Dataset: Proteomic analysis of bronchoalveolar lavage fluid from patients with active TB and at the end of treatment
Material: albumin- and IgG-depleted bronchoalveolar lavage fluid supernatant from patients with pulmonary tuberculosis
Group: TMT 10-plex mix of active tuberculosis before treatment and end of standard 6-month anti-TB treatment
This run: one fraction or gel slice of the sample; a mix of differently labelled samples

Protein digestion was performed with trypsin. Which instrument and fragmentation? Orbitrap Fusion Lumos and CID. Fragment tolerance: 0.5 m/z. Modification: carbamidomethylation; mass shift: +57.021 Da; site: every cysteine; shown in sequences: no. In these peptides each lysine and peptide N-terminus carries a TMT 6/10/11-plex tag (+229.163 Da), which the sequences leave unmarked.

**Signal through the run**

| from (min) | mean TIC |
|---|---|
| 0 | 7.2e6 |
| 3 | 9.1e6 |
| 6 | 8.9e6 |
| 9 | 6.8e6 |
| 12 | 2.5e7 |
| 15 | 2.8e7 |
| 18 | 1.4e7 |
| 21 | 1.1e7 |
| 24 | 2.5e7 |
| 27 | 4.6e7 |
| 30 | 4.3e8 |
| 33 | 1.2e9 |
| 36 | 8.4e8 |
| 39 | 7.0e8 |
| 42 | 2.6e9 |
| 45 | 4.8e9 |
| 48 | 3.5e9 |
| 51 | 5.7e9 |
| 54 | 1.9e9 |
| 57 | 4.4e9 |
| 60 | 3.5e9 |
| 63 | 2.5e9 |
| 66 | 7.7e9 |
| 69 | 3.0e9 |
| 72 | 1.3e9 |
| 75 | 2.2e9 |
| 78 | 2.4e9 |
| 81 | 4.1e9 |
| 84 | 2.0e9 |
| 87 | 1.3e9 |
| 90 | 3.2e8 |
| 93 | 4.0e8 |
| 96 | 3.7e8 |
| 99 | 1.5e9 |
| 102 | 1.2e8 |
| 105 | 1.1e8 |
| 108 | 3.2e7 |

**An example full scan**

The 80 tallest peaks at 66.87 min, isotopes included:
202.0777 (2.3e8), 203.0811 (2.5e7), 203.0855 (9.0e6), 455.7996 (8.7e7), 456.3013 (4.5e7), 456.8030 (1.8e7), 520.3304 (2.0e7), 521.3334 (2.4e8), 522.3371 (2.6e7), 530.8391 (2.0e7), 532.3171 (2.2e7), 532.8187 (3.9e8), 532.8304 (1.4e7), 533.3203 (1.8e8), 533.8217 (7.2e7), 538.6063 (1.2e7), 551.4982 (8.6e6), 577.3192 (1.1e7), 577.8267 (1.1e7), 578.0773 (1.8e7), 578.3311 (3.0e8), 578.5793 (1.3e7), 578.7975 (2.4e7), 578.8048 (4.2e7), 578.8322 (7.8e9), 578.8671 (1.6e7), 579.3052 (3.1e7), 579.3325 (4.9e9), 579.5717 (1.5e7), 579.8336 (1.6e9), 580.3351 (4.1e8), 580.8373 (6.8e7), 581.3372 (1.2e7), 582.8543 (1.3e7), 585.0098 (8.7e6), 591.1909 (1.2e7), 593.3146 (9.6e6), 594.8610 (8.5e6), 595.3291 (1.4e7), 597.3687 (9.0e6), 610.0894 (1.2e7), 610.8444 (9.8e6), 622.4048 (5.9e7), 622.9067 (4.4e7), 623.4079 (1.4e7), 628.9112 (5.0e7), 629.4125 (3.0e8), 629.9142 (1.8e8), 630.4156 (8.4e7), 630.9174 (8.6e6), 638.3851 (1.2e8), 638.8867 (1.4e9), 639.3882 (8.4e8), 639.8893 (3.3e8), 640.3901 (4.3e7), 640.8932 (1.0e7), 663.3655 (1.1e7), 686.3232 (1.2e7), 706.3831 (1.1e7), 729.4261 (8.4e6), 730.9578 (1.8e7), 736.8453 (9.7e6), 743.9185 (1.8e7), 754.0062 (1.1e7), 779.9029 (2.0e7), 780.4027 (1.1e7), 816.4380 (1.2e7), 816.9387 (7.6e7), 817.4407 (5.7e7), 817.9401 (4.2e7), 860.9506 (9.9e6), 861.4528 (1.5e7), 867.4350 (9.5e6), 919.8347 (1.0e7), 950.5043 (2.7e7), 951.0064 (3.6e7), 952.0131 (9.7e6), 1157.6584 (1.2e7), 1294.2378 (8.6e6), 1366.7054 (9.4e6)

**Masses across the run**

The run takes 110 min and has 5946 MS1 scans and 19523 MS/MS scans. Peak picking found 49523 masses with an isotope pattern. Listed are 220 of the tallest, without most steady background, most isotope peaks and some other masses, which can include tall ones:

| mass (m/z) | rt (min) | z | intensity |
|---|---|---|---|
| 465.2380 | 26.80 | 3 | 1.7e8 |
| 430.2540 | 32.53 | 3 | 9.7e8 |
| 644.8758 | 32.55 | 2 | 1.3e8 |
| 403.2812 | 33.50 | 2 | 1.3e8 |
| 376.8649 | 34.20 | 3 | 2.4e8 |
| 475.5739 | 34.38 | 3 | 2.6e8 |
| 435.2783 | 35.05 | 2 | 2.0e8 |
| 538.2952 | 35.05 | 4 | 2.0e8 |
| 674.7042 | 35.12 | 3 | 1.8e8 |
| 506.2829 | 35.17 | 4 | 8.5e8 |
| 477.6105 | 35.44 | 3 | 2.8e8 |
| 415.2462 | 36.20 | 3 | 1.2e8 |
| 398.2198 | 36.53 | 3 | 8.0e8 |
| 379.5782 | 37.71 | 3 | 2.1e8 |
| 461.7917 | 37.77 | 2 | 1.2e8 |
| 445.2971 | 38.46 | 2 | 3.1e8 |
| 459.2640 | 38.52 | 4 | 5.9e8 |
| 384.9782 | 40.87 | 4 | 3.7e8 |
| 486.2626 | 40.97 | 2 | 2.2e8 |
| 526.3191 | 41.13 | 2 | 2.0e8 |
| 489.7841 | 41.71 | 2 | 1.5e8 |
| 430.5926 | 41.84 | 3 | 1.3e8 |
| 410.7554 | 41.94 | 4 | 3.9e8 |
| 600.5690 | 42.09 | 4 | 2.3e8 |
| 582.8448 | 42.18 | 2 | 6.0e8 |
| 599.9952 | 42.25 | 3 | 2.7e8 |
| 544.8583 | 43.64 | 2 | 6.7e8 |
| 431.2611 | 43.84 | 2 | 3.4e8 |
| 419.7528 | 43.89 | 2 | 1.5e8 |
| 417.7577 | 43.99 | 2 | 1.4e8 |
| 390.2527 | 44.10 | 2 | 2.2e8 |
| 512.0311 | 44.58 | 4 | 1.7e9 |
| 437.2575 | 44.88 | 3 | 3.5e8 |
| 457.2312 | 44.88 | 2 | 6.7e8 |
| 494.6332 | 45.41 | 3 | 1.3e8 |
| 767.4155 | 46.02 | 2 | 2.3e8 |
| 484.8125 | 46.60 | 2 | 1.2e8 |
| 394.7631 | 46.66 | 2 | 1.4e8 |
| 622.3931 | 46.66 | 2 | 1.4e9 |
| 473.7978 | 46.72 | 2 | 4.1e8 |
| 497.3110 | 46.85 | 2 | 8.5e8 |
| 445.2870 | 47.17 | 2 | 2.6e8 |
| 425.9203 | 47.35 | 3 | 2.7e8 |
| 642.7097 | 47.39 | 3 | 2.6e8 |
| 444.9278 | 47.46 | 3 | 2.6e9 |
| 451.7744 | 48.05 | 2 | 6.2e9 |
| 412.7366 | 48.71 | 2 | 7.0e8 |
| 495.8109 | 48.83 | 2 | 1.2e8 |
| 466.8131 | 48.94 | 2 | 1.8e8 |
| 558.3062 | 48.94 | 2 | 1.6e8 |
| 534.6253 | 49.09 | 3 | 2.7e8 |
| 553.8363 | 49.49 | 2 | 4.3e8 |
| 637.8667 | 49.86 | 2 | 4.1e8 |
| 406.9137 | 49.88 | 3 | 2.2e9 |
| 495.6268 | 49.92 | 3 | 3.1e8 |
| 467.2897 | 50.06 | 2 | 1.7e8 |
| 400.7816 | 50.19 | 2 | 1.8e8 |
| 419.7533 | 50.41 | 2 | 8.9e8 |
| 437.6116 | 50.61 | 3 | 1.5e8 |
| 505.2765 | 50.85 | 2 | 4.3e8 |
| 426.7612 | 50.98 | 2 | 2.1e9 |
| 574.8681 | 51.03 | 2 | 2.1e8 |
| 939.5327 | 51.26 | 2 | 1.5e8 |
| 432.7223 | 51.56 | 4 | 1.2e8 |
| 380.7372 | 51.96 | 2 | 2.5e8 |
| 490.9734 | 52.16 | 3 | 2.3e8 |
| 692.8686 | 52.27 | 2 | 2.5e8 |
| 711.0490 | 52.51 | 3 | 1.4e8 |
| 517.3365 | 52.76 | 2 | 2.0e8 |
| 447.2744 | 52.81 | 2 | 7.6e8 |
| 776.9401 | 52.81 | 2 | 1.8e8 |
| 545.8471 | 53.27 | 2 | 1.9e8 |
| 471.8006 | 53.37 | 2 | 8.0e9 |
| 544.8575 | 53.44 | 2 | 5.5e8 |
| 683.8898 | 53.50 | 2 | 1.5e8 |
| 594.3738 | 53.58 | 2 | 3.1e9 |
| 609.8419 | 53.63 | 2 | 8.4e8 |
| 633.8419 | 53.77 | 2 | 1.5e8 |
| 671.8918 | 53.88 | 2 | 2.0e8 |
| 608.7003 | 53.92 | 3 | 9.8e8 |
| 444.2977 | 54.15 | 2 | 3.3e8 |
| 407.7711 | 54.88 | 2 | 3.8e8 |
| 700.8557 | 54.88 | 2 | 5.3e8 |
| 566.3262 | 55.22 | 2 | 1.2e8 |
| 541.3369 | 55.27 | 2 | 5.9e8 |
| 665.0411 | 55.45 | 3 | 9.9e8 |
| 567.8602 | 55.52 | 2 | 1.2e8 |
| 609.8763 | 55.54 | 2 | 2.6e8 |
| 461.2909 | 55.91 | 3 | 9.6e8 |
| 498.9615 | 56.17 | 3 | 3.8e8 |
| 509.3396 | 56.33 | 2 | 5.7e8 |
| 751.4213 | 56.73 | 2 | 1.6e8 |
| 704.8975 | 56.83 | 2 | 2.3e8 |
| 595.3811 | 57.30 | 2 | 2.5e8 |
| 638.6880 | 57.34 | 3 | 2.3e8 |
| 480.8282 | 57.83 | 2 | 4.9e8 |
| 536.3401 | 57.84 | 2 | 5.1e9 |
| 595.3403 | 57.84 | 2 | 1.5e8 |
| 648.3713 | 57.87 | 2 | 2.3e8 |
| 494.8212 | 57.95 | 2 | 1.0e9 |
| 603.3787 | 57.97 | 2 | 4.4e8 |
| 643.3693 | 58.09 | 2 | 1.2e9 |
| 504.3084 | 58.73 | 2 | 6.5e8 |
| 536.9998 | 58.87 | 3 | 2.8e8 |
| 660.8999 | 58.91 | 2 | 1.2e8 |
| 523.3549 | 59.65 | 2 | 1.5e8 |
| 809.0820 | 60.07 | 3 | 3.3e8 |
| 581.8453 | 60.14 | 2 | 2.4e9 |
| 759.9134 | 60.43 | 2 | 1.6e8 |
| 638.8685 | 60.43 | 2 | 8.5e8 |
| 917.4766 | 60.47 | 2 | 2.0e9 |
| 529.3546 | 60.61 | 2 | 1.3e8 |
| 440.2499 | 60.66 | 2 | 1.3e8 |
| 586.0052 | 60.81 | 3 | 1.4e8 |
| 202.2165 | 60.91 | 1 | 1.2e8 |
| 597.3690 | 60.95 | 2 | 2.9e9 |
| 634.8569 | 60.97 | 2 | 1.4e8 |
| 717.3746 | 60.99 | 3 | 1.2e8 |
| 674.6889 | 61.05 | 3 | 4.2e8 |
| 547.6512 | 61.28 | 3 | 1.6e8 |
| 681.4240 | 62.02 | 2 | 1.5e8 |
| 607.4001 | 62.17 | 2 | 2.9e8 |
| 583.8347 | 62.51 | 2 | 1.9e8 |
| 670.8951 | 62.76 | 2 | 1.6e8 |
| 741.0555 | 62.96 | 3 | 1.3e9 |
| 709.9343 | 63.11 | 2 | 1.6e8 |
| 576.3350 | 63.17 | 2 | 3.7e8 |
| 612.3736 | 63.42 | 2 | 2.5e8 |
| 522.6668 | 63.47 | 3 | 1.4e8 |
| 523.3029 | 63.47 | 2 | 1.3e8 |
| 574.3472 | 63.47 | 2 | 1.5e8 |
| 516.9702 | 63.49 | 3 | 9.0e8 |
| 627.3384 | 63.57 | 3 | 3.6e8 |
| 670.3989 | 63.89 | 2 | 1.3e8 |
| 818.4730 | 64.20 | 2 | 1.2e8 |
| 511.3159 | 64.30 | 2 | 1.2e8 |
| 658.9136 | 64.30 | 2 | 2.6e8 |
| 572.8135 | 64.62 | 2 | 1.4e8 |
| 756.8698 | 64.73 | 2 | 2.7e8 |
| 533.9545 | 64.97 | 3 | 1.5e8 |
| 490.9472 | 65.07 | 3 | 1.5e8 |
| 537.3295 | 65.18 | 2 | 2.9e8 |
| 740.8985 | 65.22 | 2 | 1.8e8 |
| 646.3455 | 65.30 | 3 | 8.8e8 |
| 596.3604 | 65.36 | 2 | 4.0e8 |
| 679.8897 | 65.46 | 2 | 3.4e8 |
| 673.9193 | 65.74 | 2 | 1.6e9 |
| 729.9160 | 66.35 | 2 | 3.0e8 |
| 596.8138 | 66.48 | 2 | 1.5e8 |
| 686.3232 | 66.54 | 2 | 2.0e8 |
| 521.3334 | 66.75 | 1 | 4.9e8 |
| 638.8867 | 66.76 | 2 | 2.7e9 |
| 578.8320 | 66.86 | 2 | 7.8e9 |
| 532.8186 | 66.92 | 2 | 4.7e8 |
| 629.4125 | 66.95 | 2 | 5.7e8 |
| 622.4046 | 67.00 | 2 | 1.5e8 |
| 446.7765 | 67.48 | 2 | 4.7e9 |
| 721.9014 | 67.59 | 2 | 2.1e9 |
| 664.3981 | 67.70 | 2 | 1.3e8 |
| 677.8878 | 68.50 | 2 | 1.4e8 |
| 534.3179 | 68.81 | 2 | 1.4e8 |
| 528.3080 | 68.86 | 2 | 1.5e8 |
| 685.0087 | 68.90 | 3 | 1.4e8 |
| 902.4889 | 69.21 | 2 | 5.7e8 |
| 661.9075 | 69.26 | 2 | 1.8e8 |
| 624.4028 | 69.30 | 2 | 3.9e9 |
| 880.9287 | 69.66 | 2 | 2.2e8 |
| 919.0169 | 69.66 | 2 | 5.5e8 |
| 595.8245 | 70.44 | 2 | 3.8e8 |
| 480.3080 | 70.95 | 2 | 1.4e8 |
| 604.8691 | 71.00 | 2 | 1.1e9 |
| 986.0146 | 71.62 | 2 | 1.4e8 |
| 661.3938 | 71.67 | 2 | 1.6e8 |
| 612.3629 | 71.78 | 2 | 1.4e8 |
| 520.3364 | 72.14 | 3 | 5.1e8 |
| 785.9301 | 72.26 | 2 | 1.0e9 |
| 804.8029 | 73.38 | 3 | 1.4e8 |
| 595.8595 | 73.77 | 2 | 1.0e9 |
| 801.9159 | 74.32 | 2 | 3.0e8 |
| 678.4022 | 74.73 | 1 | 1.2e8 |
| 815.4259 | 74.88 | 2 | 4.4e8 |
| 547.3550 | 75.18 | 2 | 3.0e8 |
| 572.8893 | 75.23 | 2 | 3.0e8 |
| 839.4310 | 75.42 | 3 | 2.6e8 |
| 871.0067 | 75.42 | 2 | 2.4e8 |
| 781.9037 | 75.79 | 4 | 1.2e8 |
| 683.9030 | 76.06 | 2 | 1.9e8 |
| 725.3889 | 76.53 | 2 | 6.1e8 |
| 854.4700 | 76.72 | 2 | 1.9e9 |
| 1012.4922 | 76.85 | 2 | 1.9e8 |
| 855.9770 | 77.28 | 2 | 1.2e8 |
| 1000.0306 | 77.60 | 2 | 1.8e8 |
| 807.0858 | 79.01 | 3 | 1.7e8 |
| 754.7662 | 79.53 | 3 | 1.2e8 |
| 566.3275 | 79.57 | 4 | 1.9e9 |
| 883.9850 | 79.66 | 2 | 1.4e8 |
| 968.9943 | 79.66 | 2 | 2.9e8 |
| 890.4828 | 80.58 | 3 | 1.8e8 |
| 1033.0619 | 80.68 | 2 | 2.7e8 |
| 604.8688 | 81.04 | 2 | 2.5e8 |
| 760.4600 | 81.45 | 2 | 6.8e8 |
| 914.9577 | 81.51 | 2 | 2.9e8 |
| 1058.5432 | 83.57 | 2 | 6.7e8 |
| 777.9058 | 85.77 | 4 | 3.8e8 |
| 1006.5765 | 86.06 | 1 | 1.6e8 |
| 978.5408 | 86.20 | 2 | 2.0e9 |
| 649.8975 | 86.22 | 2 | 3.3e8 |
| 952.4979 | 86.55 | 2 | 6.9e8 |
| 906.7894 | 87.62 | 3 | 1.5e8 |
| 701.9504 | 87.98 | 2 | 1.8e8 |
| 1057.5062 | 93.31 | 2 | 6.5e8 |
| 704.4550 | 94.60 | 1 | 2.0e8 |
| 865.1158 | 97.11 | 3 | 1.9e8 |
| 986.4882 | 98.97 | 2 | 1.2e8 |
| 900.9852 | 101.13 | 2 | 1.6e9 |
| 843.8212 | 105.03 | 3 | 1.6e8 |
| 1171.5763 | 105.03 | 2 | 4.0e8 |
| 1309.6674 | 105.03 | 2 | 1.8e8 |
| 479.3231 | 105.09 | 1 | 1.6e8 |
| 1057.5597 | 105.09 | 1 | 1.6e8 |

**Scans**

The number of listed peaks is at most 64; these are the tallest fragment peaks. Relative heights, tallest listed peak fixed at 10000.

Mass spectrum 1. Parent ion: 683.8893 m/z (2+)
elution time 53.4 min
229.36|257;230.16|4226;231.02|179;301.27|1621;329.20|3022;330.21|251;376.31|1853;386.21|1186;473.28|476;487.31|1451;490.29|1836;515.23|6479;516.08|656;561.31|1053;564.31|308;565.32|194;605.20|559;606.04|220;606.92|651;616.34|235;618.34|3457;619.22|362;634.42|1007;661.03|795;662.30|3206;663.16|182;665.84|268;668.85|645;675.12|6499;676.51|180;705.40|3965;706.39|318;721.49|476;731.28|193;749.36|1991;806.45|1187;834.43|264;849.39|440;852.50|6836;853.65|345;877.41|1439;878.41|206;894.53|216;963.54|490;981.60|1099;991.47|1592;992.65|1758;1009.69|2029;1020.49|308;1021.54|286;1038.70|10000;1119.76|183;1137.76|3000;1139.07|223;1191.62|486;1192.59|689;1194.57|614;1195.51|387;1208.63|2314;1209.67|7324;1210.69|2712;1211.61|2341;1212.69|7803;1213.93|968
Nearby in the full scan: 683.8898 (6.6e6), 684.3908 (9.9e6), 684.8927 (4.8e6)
Candidate: VGEFSGANK
Conf.: 99%
Alternatives: n/a
Fragment annotation: 1038.70 [y8], 852.50 [y6], 675.12 [precursor-H2O^2+], 515.23 [b3], 705.40 [y5], 618.34 [y4], 662.30 [b4], 329.20 [b1], 749.36 [b5], 376.31 [y1], 490.29 [y2], 301.27 [a1], 991.47 [b8], 487.31 [a3], 877.41 [b7], 806.45 [b6], 386.21 [b2], 981.60 [y7], 561.31 [y3], 634.42 [a4], 516.08 [b3 13C], 473.28 [y2-NH3], 849.39 [a7], 619.22 [y4 13C], 853.65 [y6 13C], 706.39 [y5 13C], 1020.49 [y8-H2O], 834.43 [y6-H2O], 878.41 [b7 13C], 731.28 [b5-H2O], 663.16 [b4 13C]

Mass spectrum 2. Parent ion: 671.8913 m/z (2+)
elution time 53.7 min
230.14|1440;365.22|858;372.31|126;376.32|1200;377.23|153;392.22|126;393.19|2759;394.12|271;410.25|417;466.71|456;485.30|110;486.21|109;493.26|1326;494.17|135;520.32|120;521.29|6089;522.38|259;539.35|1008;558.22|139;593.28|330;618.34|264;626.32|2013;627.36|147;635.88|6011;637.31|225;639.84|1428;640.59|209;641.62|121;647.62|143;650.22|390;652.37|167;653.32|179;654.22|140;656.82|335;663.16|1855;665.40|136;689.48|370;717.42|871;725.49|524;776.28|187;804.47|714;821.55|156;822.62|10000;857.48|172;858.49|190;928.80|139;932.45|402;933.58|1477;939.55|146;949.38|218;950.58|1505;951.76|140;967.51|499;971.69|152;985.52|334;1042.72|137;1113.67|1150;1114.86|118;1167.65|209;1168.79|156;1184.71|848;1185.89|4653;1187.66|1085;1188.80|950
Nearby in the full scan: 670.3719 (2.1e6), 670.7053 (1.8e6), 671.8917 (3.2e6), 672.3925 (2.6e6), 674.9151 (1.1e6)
Candidate: YQPVSYK
Conf.: 99%
Alternatives: n/a
Fragment annotation: 822.62 [y5], 521.29 [b2], 393.19 [b1], 626.32 [y3], 663.16 [precursor-H2O^2+], 950.58 [y6], 933.58 [y6-NH3], 493.26 [a2], 376.32 [y1], 539.35 [y2], 717.42 [b4], 365.22 [a1], 725.49 [y4], 967.51 [b6], 932.45 [y6-H2O], 689.48 [a4], 394.12 [b1 13C], 618.34 [b3], 949.38 [b6-H2O], 377.23 [y1 13C], 627.36 [y3 13C], 951.76 [y6 13C]

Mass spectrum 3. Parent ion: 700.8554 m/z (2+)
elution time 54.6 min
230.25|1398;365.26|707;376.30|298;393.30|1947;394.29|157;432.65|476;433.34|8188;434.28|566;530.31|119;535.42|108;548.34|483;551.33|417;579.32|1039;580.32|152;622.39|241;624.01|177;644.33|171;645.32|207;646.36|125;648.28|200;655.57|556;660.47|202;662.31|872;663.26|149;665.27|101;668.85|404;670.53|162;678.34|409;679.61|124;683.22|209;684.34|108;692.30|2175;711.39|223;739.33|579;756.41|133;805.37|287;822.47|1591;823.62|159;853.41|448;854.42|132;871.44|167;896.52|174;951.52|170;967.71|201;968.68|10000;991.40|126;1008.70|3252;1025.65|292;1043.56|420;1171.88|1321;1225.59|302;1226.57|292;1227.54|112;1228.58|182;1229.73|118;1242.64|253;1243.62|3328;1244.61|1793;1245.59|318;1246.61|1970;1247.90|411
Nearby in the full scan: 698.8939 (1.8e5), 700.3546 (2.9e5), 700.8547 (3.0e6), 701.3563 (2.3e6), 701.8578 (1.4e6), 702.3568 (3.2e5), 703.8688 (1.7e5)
Candidate: YWCNDGK
Conf.: 99%
Alternatives: n/a
Fragment annotation: 433.34 [y2], 1008.70 [y6], 393.30 [b1], 822.47 [y5], 579.32 [b2], 662.31 [y4], 365.26 [a1], 739.33 [b3], 434.28 [y2 13C], 548.34 [y3], 853.41 [b4], 551.33 [a2], 376.30 [y1], 1025.65 [b6], 805.37 [y5-NH3], 711.39 [a3], 645.32 [y4-NH3], 823.62 [y5 13C], 394.29 [b1 13C], 580.32 [b2 13C], 663.26 [y4 13C], 854.42 [b4 13C]

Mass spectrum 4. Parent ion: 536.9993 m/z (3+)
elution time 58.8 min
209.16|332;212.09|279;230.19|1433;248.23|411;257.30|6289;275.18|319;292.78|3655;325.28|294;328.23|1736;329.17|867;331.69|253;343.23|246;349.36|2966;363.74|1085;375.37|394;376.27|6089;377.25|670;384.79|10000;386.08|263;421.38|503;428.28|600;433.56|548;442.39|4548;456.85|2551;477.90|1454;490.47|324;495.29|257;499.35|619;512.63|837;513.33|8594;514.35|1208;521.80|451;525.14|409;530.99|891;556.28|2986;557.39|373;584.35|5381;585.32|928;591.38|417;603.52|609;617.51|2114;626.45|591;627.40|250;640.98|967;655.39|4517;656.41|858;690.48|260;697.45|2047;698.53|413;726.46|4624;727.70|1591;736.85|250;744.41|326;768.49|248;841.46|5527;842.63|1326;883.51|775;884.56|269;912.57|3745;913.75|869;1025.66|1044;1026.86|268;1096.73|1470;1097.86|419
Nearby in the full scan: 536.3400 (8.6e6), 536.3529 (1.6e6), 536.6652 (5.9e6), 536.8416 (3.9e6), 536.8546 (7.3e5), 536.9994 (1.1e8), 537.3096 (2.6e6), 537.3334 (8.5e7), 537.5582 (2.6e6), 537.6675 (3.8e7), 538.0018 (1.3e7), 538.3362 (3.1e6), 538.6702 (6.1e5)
Candidate: ALGSLPSGLAHK
Conf.: 95%
Alternatives: n/a
Fragment annotation: 384.79 [b6^2+], 513.33 [y2], 257.30 [y2^2+], 376.27 [y1], 841.46 [y6], 584.35 [y3], 655.39 [y11^2+], 912.57 [b8], 292.78 [y3^2+], 349.36 [y4^2+], 456.85 [b8^2+], 617.51 [b11^2+], 697.45 [y4], 1096.73 [b10], 842.63 [y6 13C], 514.35 [y2 13C], 1025.66 [b9], 585.32 [y3 13C], 530.99 [precursor-H2O^3+], 913.75 [b8 13C], 377.25 [y1 13C], 428.28 [b7^2+], 421.38 [y6^2+], 1097.86 [b10 13C], 698.53 [y4 13C], 495.29 [y2-H2O], 768.49 [b6]

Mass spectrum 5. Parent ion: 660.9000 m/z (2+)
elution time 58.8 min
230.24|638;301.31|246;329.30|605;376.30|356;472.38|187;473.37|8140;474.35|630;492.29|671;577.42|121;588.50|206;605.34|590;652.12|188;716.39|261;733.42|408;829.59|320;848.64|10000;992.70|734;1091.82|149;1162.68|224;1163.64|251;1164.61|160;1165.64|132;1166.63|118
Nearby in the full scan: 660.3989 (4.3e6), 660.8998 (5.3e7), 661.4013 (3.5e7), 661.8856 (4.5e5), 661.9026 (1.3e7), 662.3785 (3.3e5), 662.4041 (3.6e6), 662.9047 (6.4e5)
Candidate: VYIQDPK
Conf.: 99%
Alternatives: n/a
Fragment annotation: 848.64 [b5], 473.37 [y2], 992.70 [y6], 492.29 [b2], 329.30 [b1], 605.34 [b3], 733.42 [b4], 376.30 [y1], 829.59 [y5], 301.31 [a1], 588.50 [y3], 577.42 [a3]

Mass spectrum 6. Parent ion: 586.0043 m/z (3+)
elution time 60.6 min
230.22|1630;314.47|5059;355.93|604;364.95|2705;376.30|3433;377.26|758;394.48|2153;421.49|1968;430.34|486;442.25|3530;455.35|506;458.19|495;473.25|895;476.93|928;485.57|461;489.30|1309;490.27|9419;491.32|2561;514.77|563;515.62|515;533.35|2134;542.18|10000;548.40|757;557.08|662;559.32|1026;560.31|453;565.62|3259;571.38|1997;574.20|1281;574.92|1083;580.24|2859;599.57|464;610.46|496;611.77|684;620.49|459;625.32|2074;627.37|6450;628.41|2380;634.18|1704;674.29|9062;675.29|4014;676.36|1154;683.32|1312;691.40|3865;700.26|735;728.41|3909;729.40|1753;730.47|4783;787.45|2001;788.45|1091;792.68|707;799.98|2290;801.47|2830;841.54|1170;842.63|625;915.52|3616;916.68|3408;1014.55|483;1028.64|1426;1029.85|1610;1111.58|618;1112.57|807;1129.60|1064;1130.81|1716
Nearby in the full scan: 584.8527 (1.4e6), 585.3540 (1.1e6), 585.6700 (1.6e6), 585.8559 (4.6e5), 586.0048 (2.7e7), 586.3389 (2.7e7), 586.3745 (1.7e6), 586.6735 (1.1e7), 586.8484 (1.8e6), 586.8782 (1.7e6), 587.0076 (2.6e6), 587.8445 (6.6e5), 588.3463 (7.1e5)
Candidate: SLEDLQLTHNK
Conf.: 99%
Alternatives: n/a
Fragment annotation: 542.18 [y7^2+], 490.27 [y2], 674.29 [b4], 627.37 [y3], 314.47 [y3^2+], 675.29 [b4 13C], 728.41 [y4], 915.52 [b6], 376.30 [y1], 565.62 [b8^2+], 580.24 [precursor-H2O^3+], 364.95 [y4^2+], 491.32 [y2 13C], 628.41 [y3 13C], 394.48 [b5^2+], 625.32 [b9-NH3^2+ or b9-H2O^2+], 787.45 [b5], 421.49 [y5^2+], 729.40 [y4 13C], 634.18 [b9^2+], 1028.64 [b7], 841.54 [y5], 788.45 [b5 13C], 1129.60 [b8], 559.32 [b3], 473.25 [y2-NH3], 1112.57 [b8-NH3], 377.26 [y1 13C], 842.63 [y5 13C], 1111.58 [b8-H2O], 514.77 [b7^2+], 458.19 [b6^2+], 430.34 [b2], 599.57 [y8^2+], 485.57 [y6^2+], 560.31 [b3 13C]

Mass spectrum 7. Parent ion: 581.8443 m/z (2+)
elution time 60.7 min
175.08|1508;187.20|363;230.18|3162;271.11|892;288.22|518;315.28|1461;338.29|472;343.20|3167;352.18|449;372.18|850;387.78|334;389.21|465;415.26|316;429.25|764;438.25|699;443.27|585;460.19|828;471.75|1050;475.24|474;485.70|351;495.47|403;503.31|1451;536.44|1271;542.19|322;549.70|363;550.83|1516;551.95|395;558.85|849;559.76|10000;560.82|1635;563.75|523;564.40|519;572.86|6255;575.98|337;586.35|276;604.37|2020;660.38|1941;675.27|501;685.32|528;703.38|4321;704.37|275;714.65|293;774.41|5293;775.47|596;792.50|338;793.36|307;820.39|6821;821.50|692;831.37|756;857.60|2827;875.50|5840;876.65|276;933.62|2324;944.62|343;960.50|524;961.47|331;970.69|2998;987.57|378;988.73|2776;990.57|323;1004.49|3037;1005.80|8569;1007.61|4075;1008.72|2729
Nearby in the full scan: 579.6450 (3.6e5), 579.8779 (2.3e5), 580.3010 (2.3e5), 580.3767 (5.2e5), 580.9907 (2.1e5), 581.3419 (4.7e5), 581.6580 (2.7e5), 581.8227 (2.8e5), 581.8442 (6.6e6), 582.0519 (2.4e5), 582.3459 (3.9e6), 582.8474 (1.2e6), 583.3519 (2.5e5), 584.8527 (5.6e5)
Candidate: LCTVATLR
Conf.: 99%
Alternatives: n/a
Fragment annotation: 820.39 [y7], 572.86 [precursor-H2O^2+], 875.50 [b6], 774.41 [b5], 703.38 [b4], 343.20 [b1], 970.69 [b7-H2O], 857.60 [b6-H2O], 604.37 [b3], 660.38 [y6], 175.08 [y1], 315.28 [a1], 503.31 [b2], 271.11 [y2-NH3 or y5-H2O^2+], 372.18 [y3-NH3], 460.19 [y4], 821.50 [y7 13C], 775.47 [b5 13C], 443.27 [y4-NH3], 685.32 [b4-H2O], 288.22 [y2], 475.24 [a2], 389.21 [y3], 876.65 [b6 13C], 586.35 [b3-H2O], 704.37 [b4 13C]

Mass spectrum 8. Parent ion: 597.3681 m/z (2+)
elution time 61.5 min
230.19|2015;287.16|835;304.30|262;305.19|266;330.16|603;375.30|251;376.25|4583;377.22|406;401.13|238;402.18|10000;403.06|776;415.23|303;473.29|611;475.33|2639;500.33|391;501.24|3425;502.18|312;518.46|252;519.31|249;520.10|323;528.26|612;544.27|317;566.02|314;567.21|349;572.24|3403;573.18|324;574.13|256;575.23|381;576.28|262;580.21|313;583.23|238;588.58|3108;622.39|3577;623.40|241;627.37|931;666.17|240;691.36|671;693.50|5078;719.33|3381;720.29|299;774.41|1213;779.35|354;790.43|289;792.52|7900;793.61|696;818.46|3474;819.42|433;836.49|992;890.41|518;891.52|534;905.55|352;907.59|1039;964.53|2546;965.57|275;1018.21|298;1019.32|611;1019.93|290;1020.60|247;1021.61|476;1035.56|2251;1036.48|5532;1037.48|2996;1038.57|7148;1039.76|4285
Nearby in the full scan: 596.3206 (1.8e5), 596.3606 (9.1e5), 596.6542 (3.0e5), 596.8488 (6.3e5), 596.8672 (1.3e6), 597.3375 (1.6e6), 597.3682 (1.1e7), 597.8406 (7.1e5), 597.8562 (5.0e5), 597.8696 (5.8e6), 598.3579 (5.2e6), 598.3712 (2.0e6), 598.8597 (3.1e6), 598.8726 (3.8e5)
Candidate: GDVAFVK
Conf.: 99%
Alternatives: n/a
Fragment annotation: 402.18 [b2], 792.52 [y5], 693.50 [y4], 376.25 [y1], 622.39 [y3], 818.46 [b6], 501.24 [b3], 572.24 [b4], 719.33 [b5], 588.58 [precursor-H2O^2+], 475.33 [y2], 907.59 [y6], 287.16 [b1], 403.06 [b2 13C], 793.61 [y5 13C], 691.36 [a5], 473.29 [a3], 890.41 [y6-NH3], 819.42 [b6 13C], 377.22 [y1 13C], 573.18 [b4 13C], 544.27 [a4], 502.18 [b3 13C], 720.29 [b5 13C], 790.43 [a6], 623.40 [y3 13C]

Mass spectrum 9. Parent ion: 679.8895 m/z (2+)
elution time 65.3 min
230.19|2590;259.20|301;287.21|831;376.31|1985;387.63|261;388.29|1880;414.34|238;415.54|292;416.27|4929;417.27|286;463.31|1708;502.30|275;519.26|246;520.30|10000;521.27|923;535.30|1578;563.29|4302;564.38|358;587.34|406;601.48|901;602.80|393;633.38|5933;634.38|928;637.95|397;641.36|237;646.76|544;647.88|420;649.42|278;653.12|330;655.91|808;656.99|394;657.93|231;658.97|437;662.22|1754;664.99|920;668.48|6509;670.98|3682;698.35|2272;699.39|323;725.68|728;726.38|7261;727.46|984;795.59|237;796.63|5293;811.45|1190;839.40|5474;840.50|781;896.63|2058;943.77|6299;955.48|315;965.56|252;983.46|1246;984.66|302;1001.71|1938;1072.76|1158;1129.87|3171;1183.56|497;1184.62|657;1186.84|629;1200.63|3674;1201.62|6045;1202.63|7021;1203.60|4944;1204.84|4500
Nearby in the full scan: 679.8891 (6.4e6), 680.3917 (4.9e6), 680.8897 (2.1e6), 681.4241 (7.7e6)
Candidate: GEFYIGSK
Conf.: 99%
Alternatives: n/a
Fragment annotation: 520.30 [y3], 726.38 [b4], 633.38 [y4], 839.40 [b5], 796.63 [y5], 416.27 [b2], 563.29 [b3], 670.98 [precursor-H2O^2+], 698.35 [a4], 896.63 [b6], 376.31 [y1], 388.29 [a2], 463.31 [y2], 535.30 [a3], 983.46 [b7], 811.45 [a5], 1072.76 [y7], 727.46 [b4 13C], 634.38 [y4 13C], 521.27 [y3 13C], 287.21 [b1], 840.50 [b5 13C], 564.38 [b3 13C], 955.48 [a7], 984.66 [b7 13C], 259.20 [a1], 417.27 [b2 13C], 502.30 [y3-H2O], 965.56 [b7-H2O]

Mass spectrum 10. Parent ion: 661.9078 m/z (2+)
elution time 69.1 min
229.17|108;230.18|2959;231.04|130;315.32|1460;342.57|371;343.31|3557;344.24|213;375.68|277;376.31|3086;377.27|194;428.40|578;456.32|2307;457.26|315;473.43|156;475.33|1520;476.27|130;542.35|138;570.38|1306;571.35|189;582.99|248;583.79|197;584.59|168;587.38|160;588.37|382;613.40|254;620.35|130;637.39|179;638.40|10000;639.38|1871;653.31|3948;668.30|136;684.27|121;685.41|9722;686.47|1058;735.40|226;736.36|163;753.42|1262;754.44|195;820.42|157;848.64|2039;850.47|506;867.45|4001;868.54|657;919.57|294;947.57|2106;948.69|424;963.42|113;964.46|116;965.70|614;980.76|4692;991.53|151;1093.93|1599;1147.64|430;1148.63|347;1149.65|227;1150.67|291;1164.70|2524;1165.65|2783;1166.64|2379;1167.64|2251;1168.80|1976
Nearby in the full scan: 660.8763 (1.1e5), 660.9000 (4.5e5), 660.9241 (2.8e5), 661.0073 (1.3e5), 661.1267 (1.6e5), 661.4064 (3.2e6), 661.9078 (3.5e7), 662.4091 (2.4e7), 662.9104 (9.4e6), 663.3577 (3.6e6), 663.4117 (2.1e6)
Candidate: LINDYVK
Conf.: 99%
Alternatives: n/a
Fragment annotation: 638.40 [y3], 685.41 [b4], 980.76 [y6], 867.45 [y5], 653.31 [precursor-H2O^2+], 343.31 [b1], 376.31 [y1], 456.32 [b2], 947.57 [b6], 848.64 [b5], 639.38 [y3 13C], 475.33 [y2], 315.32 [a1], 570.38 [b3], 753.42 [y4], 686.47 [b4 13C], 868.54 [y5 13C], 428.40 [a2], 850.47 [y5-NH3], 948.69 [b6 13C], 919.57 [a6], 735.40 [y4-H2O], 754.44 [y4 13C], 377.27 [y1 13C], 571.35 [b3 13C], 476.27 [y2 13C]

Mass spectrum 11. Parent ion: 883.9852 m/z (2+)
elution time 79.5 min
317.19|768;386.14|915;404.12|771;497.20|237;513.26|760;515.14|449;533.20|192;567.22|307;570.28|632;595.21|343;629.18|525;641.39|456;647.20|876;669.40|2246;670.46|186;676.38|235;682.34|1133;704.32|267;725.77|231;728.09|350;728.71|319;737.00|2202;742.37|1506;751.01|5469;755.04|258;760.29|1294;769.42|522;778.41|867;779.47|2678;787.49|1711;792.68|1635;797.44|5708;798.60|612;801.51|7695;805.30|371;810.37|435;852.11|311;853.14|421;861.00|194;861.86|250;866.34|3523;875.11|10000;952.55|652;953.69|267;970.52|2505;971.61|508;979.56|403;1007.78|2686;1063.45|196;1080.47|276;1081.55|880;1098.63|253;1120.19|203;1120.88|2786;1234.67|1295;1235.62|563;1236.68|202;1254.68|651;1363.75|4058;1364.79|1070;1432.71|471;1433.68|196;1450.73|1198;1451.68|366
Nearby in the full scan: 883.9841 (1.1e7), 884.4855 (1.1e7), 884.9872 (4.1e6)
Candidate: SPVGVQPILNEHTF
Conf.: 99%
Alternatives: n/a
Fragment annotation: 875.11 [precursor-H2O^2+], 801.51 [b13^2+], 797.44 [b6], 751.01 [b12^2+], 1363.75 [b11], 779.47 [b6-H2O], 970.52 [y8], 669.40 [b5], 742.37 [y6-H2O], 1234.67 [b10], 760.29 [y6], 1450.73 [y13], 1364.79 [b11 13C], 386.14 [a2 or y3-H2O], 1081.55 [y9-NH3], 647.20 [y5], 404.12 [y3], 317.19 [b1], 513.26 [b3], 952.55 [y8-H2O], 1254.68 [y11], 570.28 [b4], 798.60 [b6 13C], 1235.62 [b10 13C], 629.18 [y5-H2O], 769.42 [a6], 971.61 [y8 13C], 1432.71 [y13-H2O], 641.39 [a5], 515.14 [y4-H2O], 979.56 [a8], 1451.68 [y13 13C], 1080.47 [y9-H2O], 953.69 [y8-H2O 13C], 1098.63 [y9], 725.77 [y13^2+], 533.20 [y4], 670.46 [b5 13C]

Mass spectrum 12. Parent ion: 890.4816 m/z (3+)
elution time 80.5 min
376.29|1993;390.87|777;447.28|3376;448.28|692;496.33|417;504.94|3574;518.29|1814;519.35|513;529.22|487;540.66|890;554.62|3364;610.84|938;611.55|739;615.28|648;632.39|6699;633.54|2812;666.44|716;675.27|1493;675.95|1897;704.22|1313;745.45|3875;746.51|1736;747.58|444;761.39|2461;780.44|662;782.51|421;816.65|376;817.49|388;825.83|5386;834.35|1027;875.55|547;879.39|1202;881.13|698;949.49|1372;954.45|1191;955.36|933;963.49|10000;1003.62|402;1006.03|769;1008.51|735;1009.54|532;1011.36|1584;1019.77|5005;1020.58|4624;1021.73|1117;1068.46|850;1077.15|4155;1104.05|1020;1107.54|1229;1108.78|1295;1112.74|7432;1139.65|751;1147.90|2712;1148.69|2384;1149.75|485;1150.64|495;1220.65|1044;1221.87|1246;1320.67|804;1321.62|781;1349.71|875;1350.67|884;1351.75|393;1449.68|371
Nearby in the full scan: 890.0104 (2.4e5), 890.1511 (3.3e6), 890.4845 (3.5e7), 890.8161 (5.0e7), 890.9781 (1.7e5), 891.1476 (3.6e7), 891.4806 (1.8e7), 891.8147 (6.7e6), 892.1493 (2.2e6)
Candidate: LGEHNIDVLEGNEQFINAAK
Conf.: 99%
Alternatives: n/a
Fragment annotation: 632.39 [y4], 825.83 [b13^2+], 1019.77 [b16^2+], 1020.58 [y7], 745.45 [y5], 504.94 [b7^2+], 447.28 [y2], 554.62 [b8^2+], 633.54 [y4 13C], 1147.90 [b19^2+], 761.39 [b12^2+], 376.29 [y1], 518.29 [y3], 746.51 [y5 13C], 675.27 [b10^2+], 704.22 [b11^2+], 1107.54 [b8], 954.45 [b15-NH3^2+ or b15-H2O^2+], 1021.73 [y7 13C], 1220.65 [b9], 610.84 [b9^2+], 1350.67 [b10 13C], 1349.71 [b10], 1320.67 [y10], 1321.62 [y10 13C], 390.87 [b5^2+], 1008.51 [b7], 448.28 [y2 13C], 780.44 [b5], 615.28 [y4-NH3], 1009.54 [b7 13C], 519.35 [y3 13C], 529.22 [b3], 1003.62 [y7-NH3], 1449.68 [y11]

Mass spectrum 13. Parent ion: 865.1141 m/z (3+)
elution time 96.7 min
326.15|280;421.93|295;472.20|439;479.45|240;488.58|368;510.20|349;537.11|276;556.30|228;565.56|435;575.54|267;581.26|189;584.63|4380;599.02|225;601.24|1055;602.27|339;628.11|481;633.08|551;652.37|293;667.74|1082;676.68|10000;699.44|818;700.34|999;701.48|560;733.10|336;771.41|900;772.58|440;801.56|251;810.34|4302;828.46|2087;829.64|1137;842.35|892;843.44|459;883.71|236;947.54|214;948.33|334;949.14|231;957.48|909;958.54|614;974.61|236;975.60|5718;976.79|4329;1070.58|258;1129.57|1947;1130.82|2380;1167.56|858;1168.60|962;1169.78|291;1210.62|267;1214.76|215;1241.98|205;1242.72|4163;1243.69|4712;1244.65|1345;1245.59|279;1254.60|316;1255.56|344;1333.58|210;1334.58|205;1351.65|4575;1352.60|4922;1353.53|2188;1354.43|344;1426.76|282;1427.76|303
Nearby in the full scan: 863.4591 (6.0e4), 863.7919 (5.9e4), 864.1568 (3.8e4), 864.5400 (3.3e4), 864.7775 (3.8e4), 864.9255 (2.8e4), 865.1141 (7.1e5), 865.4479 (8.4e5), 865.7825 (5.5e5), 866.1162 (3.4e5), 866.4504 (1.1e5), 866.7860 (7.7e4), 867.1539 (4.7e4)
Candidate: LLQDEFPGIPSPLDAAVECHR
Conf.: 99%
Alternatives: n/a
Fragment annotation: 676.68 [y12^2+], 975.60 [b6], 1351.65 [y12], 584.63 [y10^2+], 976.79 [b6 13C], 1242.72 [b9], 828.46 [b5], 1129.57 [b8], 829.64 [b5 13C], 667.74 [y12-NH3^2+ or y12-H2O^2+], 601.24 [y4], 700.34 [y5], 957.48 [y8], 771.41 [y6], 842.35 [y7], 1167.56 [y10], 699.44 [b4], 701.48 [y5 13C], 843.44 [y7 13C], 772.58 [y6 13C], 472.20 [y3], 602.27 [y4 13C], 733.10 [y13^2+], 1254.60 [y11], 1427.76 [b11 13C], 1426.76 [b11], 1070.58 [y9], 1214.76 [a9]

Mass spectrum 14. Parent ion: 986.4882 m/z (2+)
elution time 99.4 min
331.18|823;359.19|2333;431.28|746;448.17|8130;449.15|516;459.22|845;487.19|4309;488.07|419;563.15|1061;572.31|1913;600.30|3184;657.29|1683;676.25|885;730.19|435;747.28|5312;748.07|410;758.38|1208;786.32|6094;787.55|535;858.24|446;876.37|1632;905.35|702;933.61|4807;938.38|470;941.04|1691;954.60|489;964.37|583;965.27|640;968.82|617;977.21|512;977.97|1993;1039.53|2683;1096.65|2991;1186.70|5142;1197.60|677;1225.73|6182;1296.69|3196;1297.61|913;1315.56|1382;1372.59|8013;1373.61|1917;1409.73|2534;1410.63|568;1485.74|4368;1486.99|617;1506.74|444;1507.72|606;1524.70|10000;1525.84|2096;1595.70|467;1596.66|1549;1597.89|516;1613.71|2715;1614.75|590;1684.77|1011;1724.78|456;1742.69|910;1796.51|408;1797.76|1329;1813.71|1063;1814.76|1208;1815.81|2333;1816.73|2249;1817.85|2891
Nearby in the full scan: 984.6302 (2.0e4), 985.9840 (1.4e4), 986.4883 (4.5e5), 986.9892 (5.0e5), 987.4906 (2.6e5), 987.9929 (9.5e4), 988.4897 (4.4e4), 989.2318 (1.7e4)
Candidate: EQLGEFYEALDCLR
Conf.: 99%
Alternatives: n/a
Fragment annotation: 1524.70 [b11], 448.17 [y3], 1372.59 [y11], 1225.73 [b8], 786.32 [b5], 747.28 [y6], 1186.70 [y9], 933.61 [b6], 1485.74 [y12], 487.19 [b2], 1296.69 [b9], 600.30 [b3], 1096.65 [b7], 1613.71 [y13], 1039.53 [y8], 1409.73 [b10], 359.19 [b1], 1525.84 [b11 13C], 1373.61 [y11 13C], 572.31 [a3], 657.29 [b4], 876.37 [y7], 1596.66 [y13-NH3], 1315.56 [y10], 1797.76 [b13], 758.38 [a5], 563.15 [y4], 1684.77 [b12], 1297.61 [b9 13C], 676.25 [y5], 459.22 [a2], 331.18 [a1], 431.28 [y3-NH3], 905.35 [a6], 1197.60 [a8], 1507.72 [b11-NH3], 1614.75 [y13 13C], 1410.63 [b10 13C], 449.15 [y3 13C], 1595.70 [y13-H2O], 858.24 [y7-H2O], 1506.74 [b11-H2O], 730.19 [y6-NH3], 488.07 [b2 13C]

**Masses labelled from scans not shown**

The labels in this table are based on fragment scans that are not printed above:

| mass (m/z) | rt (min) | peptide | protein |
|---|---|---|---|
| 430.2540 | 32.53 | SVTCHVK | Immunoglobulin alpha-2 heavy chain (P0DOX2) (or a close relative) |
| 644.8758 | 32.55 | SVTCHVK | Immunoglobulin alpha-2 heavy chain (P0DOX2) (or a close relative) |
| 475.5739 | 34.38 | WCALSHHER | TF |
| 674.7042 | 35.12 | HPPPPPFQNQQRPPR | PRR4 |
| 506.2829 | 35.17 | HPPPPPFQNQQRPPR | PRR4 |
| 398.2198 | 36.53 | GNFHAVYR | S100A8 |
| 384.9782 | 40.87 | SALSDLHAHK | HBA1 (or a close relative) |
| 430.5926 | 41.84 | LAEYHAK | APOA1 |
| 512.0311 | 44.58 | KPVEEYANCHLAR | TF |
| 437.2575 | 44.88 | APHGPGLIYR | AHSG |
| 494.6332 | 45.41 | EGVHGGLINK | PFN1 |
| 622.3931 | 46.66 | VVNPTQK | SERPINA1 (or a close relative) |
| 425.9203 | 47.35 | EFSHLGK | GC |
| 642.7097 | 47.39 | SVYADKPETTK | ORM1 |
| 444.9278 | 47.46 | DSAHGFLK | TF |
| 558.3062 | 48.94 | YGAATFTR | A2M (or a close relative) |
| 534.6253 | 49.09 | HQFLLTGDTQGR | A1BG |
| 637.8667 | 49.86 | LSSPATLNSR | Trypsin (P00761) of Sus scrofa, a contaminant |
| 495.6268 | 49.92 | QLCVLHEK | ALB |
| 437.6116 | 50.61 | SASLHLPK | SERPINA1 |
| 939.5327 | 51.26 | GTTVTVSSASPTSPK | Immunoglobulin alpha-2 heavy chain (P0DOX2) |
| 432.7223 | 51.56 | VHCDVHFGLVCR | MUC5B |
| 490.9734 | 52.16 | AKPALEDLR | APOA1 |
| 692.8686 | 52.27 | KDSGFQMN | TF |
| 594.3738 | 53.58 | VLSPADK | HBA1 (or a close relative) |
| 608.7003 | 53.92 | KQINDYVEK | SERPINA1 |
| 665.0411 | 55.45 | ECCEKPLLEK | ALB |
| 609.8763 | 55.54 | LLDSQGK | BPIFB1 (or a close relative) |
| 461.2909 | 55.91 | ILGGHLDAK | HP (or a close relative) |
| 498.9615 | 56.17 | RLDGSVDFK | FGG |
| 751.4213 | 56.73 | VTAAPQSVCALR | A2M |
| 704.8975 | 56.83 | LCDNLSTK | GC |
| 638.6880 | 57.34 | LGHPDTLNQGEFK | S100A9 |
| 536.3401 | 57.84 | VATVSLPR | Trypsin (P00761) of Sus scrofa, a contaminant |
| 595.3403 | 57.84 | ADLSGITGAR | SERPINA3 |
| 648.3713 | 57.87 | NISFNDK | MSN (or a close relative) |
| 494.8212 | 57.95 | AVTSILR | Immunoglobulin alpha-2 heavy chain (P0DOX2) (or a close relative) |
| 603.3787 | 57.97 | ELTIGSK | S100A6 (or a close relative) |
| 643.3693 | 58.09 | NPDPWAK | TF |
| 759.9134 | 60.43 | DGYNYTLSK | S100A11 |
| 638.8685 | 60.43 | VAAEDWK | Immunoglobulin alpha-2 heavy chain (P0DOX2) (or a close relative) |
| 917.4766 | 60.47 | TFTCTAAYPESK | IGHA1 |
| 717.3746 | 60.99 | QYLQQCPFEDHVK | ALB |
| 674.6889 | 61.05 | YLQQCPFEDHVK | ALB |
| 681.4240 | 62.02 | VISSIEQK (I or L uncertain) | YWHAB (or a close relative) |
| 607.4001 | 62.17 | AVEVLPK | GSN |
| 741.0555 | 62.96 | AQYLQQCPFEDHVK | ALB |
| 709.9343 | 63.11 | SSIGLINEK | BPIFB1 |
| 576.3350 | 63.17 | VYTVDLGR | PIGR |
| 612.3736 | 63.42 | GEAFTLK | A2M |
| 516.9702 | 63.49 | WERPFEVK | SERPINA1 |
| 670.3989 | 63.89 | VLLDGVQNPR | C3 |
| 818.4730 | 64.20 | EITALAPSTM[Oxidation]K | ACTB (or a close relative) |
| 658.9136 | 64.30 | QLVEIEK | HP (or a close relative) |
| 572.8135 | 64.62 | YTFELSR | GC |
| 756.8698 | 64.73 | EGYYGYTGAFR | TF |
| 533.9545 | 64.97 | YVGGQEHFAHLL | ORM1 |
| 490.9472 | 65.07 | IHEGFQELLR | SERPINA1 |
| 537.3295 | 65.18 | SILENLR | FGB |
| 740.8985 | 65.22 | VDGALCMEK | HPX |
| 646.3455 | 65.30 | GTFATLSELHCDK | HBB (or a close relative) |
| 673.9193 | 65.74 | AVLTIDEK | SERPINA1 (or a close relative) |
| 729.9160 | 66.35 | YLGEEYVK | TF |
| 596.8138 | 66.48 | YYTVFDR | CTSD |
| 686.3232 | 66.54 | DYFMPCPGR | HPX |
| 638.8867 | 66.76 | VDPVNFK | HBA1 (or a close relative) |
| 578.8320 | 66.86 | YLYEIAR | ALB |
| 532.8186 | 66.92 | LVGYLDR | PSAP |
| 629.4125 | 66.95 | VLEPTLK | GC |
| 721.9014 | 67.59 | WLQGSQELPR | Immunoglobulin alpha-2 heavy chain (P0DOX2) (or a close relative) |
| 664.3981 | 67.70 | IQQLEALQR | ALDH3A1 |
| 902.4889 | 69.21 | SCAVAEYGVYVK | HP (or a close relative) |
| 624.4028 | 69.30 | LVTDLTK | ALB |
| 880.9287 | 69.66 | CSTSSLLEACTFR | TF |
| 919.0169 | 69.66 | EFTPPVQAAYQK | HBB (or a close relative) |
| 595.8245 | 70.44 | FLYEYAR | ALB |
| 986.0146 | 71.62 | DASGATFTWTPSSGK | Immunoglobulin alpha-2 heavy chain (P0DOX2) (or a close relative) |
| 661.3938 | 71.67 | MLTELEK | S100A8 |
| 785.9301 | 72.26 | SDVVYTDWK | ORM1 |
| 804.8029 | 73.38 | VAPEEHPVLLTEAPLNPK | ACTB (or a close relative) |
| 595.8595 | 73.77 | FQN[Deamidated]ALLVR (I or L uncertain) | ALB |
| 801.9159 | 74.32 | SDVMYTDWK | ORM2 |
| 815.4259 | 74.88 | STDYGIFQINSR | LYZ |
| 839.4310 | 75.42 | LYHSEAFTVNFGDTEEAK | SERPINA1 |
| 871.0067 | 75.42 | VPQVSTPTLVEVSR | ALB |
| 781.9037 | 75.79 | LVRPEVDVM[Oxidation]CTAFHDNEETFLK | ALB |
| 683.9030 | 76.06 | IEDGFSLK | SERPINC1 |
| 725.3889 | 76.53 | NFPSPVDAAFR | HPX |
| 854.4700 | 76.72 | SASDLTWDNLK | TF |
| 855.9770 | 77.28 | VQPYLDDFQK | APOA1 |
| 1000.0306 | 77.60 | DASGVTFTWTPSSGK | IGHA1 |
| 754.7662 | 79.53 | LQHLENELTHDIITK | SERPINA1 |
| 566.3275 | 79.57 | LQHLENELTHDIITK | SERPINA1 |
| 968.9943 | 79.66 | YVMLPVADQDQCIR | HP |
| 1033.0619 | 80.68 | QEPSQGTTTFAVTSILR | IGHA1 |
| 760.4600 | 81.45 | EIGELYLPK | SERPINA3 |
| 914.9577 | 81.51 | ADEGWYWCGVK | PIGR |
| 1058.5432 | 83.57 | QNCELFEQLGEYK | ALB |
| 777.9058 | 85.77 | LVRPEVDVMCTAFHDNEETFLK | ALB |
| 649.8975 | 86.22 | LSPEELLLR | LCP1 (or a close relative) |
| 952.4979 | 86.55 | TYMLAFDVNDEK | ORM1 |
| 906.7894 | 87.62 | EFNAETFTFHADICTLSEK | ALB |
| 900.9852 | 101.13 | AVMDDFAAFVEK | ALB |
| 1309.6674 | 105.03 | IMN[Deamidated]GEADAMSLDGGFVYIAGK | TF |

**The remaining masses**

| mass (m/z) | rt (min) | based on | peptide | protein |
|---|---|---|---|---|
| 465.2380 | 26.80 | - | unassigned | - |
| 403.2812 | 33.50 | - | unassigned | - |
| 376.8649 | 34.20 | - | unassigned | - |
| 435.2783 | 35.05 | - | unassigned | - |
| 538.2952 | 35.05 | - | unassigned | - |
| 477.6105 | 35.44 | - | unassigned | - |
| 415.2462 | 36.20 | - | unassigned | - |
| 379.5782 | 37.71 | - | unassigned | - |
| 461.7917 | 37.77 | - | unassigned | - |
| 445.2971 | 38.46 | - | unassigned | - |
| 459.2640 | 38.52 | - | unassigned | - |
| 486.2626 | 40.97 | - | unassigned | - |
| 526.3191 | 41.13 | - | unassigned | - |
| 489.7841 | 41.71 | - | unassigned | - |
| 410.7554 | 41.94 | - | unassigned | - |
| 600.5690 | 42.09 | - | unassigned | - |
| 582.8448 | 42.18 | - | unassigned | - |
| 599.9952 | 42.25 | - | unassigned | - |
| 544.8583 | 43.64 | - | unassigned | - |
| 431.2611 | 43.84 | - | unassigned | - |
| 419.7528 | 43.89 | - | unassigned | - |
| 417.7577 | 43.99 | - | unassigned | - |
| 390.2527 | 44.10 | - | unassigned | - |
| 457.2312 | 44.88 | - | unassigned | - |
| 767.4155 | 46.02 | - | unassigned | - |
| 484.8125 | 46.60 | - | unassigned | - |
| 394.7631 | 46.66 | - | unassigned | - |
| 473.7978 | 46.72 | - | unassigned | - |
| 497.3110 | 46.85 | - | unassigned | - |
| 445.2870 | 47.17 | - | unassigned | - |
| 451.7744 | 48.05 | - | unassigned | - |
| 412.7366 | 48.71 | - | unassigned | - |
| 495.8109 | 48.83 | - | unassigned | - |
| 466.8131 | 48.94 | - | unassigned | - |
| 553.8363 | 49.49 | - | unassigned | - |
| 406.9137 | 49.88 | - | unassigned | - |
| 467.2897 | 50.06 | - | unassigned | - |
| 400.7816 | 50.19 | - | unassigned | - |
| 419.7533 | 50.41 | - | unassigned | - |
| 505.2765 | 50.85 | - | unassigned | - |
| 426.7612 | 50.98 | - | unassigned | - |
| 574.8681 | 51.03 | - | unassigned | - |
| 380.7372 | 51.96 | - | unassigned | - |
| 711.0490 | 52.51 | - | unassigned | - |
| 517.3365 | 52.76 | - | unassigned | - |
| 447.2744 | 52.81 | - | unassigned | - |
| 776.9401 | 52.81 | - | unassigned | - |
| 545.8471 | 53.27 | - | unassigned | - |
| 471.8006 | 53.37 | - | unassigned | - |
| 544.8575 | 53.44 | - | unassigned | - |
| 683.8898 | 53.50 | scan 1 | VGEFSGANK | TXN |
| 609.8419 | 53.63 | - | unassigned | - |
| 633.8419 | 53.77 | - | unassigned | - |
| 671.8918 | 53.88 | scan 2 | YQPVSYK | AMY1A (or a close relative) |
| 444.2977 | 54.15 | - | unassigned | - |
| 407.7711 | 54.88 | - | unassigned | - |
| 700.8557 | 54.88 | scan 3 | YWCNDGK | LYZ |
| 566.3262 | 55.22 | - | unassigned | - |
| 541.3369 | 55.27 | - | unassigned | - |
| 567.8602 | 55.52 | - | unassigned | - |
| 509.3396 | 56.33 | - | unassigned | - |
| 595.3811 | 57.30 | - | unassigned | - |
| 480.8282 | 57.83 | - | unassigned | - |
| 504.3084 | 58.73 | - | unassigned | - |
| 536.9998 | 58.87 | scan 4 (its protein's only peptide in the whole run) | ALGSLPSGLAHK | ZNF648 (rests on one peptide) |
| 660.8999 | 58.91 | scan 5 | VYIQDPK | A2M |
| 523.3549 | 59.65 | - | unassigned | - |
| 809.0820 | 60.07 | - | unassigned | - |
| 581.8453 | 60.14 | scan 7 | LCTVATLR | ALB |
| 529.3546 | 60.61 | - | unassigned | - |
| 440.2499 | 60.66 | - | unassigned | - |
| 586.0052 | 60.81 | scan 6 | SLEDLQLTHNK | LUM |
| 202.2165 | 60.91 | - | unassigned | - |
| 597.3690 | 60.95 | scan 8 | GDVAFVK | TF (or a close relative) |
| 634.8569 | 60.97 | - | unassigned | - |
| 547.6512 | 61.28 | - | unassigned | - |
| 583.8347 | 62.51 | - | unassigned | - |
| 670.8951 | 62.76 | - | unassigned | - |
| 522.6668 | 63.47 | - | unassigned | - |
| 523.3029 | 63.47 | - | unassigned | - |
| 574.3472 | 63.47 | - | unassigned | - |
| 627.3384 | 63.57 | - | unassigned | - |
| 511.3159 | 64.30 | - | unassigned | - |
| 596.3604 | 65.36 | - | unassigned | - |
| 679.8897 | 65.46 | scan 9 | GEFYIGSK | CP |
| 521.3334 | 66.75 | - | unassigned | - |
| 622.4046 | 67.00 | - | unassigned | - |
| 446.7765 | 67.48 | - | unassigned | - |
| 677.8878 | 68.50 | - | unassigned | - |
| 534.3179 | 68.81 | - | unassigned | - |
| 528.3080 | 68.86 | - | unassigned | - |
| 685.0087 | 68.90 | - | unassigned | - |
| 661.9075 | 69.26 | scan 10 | LINDYVK | SERPINA3 |
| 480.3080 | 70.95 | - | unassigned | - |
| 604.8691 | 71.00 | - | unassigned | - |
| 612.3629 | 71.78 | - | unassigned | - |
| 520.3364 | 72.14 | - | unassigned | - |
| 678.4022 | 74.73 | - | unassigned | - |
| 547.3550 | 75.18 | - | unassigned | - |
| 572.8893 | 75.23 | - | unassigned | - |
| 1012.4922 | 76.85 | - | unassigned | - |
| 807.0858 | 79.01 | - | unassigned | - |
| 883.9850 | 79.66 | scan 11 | SPVGVQPILNEHTF | HP (or a close relative) |
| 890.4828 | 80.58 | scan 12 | LGEHNIDVLEGNEQFINAAK | Trypsin (P00761) of Sus scrofa, a contaminant |
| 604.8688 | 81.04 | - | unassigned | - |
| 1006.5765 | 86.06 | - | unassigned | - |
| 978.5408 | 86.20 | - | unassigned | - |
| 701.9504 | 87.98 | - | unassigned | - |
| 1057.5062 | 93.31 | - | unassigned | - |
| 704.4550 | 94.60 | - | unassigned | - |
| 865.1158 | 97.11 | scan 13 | LLQDEFPGIPSPLDAAVECHR | HPX |
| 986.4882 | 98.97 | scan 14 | EQLGEFYEALDCLR | ORM1 |
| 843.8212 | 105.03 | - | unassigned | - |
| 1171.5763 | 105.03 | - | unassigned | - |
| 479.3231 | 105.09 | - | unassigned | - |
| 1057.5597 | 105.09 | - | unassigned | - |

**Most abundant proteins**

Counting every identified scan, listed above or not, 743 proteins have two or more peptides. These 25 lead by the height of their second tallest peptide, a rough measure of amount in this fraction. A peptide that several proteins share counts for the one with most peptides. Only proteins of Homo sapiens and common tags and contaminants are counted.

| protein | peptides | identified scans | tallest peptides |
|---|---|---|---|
| Albumin (ALB, P02768) | 114 | 330 | 7.8e9 5.9e9 4.6e9 |
| Hemoglobin subunit alpha (HBA1, P69905) | 25 | 42 | 3.1e9 2.7e9 3.7e8 |
| Serotransferrin (TF, P02787) | 81 | 194 | 2.9e9 2.6e9 1.9e9 |
| Alpha-1-antitrypsin (SERPINA1, P01009) | 49 | 130 | 1.9e9 1.6e9 1.4e9 |
| Immunoglobulin alpha-2 heavy chain (P0DOX2) | 41 | 77 | 2.1e9 1.0e9 9.7e8 |
| Alpha-1-acid glycoprotein 1 (ORM1, P02763) | 24 | 61 | 1.0e9 6.9e8 2.6e8 |
| Haptoglobin (HP, P00738) | 39 | 69 | 9.6e8 5.7e8 2.9e8 |
| Hemoglobin subunit beta (HBB, P68871) | 11 | 21 | 8.8e8 5.5e8 6.8e7 |
| Lysozyme C (LYZ, P61626) | 12 | 21 | 5.3e8 4.4e8 5.5e7 |
| Trypsin (P00761, Sus scrofa), a common contaminant | 13 | 21 | 5.1e9 4.1e8 1.8e8 |
| Polymeric immunoglobulin receptor (PIGR, P01833) | 54 | 77 | 3.7e8 2.9e8 9.0e7 |
| Immunoglobulin heavy constant alpha 1 (IGHA1, P01876) | 25 | 50 | 2.0e9 2.7e8 1.8e8 |
| Vitamin D-binding protein (GC, P02774) | 28 | 37 | 5.7e8 2.7e8 2.3e8 |
| Hemopexin (HPX, P02790) | 36 | 60 | 6.1e8 2.0e8 1.9e8 |
| Alpha-1-antichymotrypsin (SERPINA3, P01011) | 21 | 35 | 6.8e8 1.8e8 1.5e8 |
| Alpha-2-macroglobulin (A2M, P01023) | 81 | 111 | 2.5e8 1.6e8 1.6e8 |
| Protein S100-A8 (S100A8, P05109) | 9 | 20 | 8.0e8 1.6e8 6.3e7 |
| BPI fold-containing family B member 1 (BPIFB1, Q8TDL5) | 15 | 18 | 2.6e8 1.6e8 8.0e7 |
| Cathepsin D (CTSD, P07339) | 14 | 18 | 3.5e8 1.5e8 1.1e8 |
| Actin, cytoplasmic 1 (ACTB, P60709) (or a close relative) | 25 | 49 | 1.4e8 1.4e8 1.2e8 |
| Apolipoprotein A-I (APOA1, P02647) | 14 | 18 | 2.3e8 1.3e8 1.2e8 |
| Complement C3 (C3, P01024) | 68 | 85 | 1.3e8 1.2e8 9.0e7 |
| Mucin-5B (MUC5B, Q9HC84) | 64 | 82 | 1.9e8 1.2e8 1.1e8 |
| Ceruloplasmin (CP, P00450) | 45 | 58 | 3.4e8 1.1e8 8.8e7 |
| Antithrombin-III (SERPINC1, P01008) | 24 | 31 | 1.9e8 1.1e8 9.3e7 |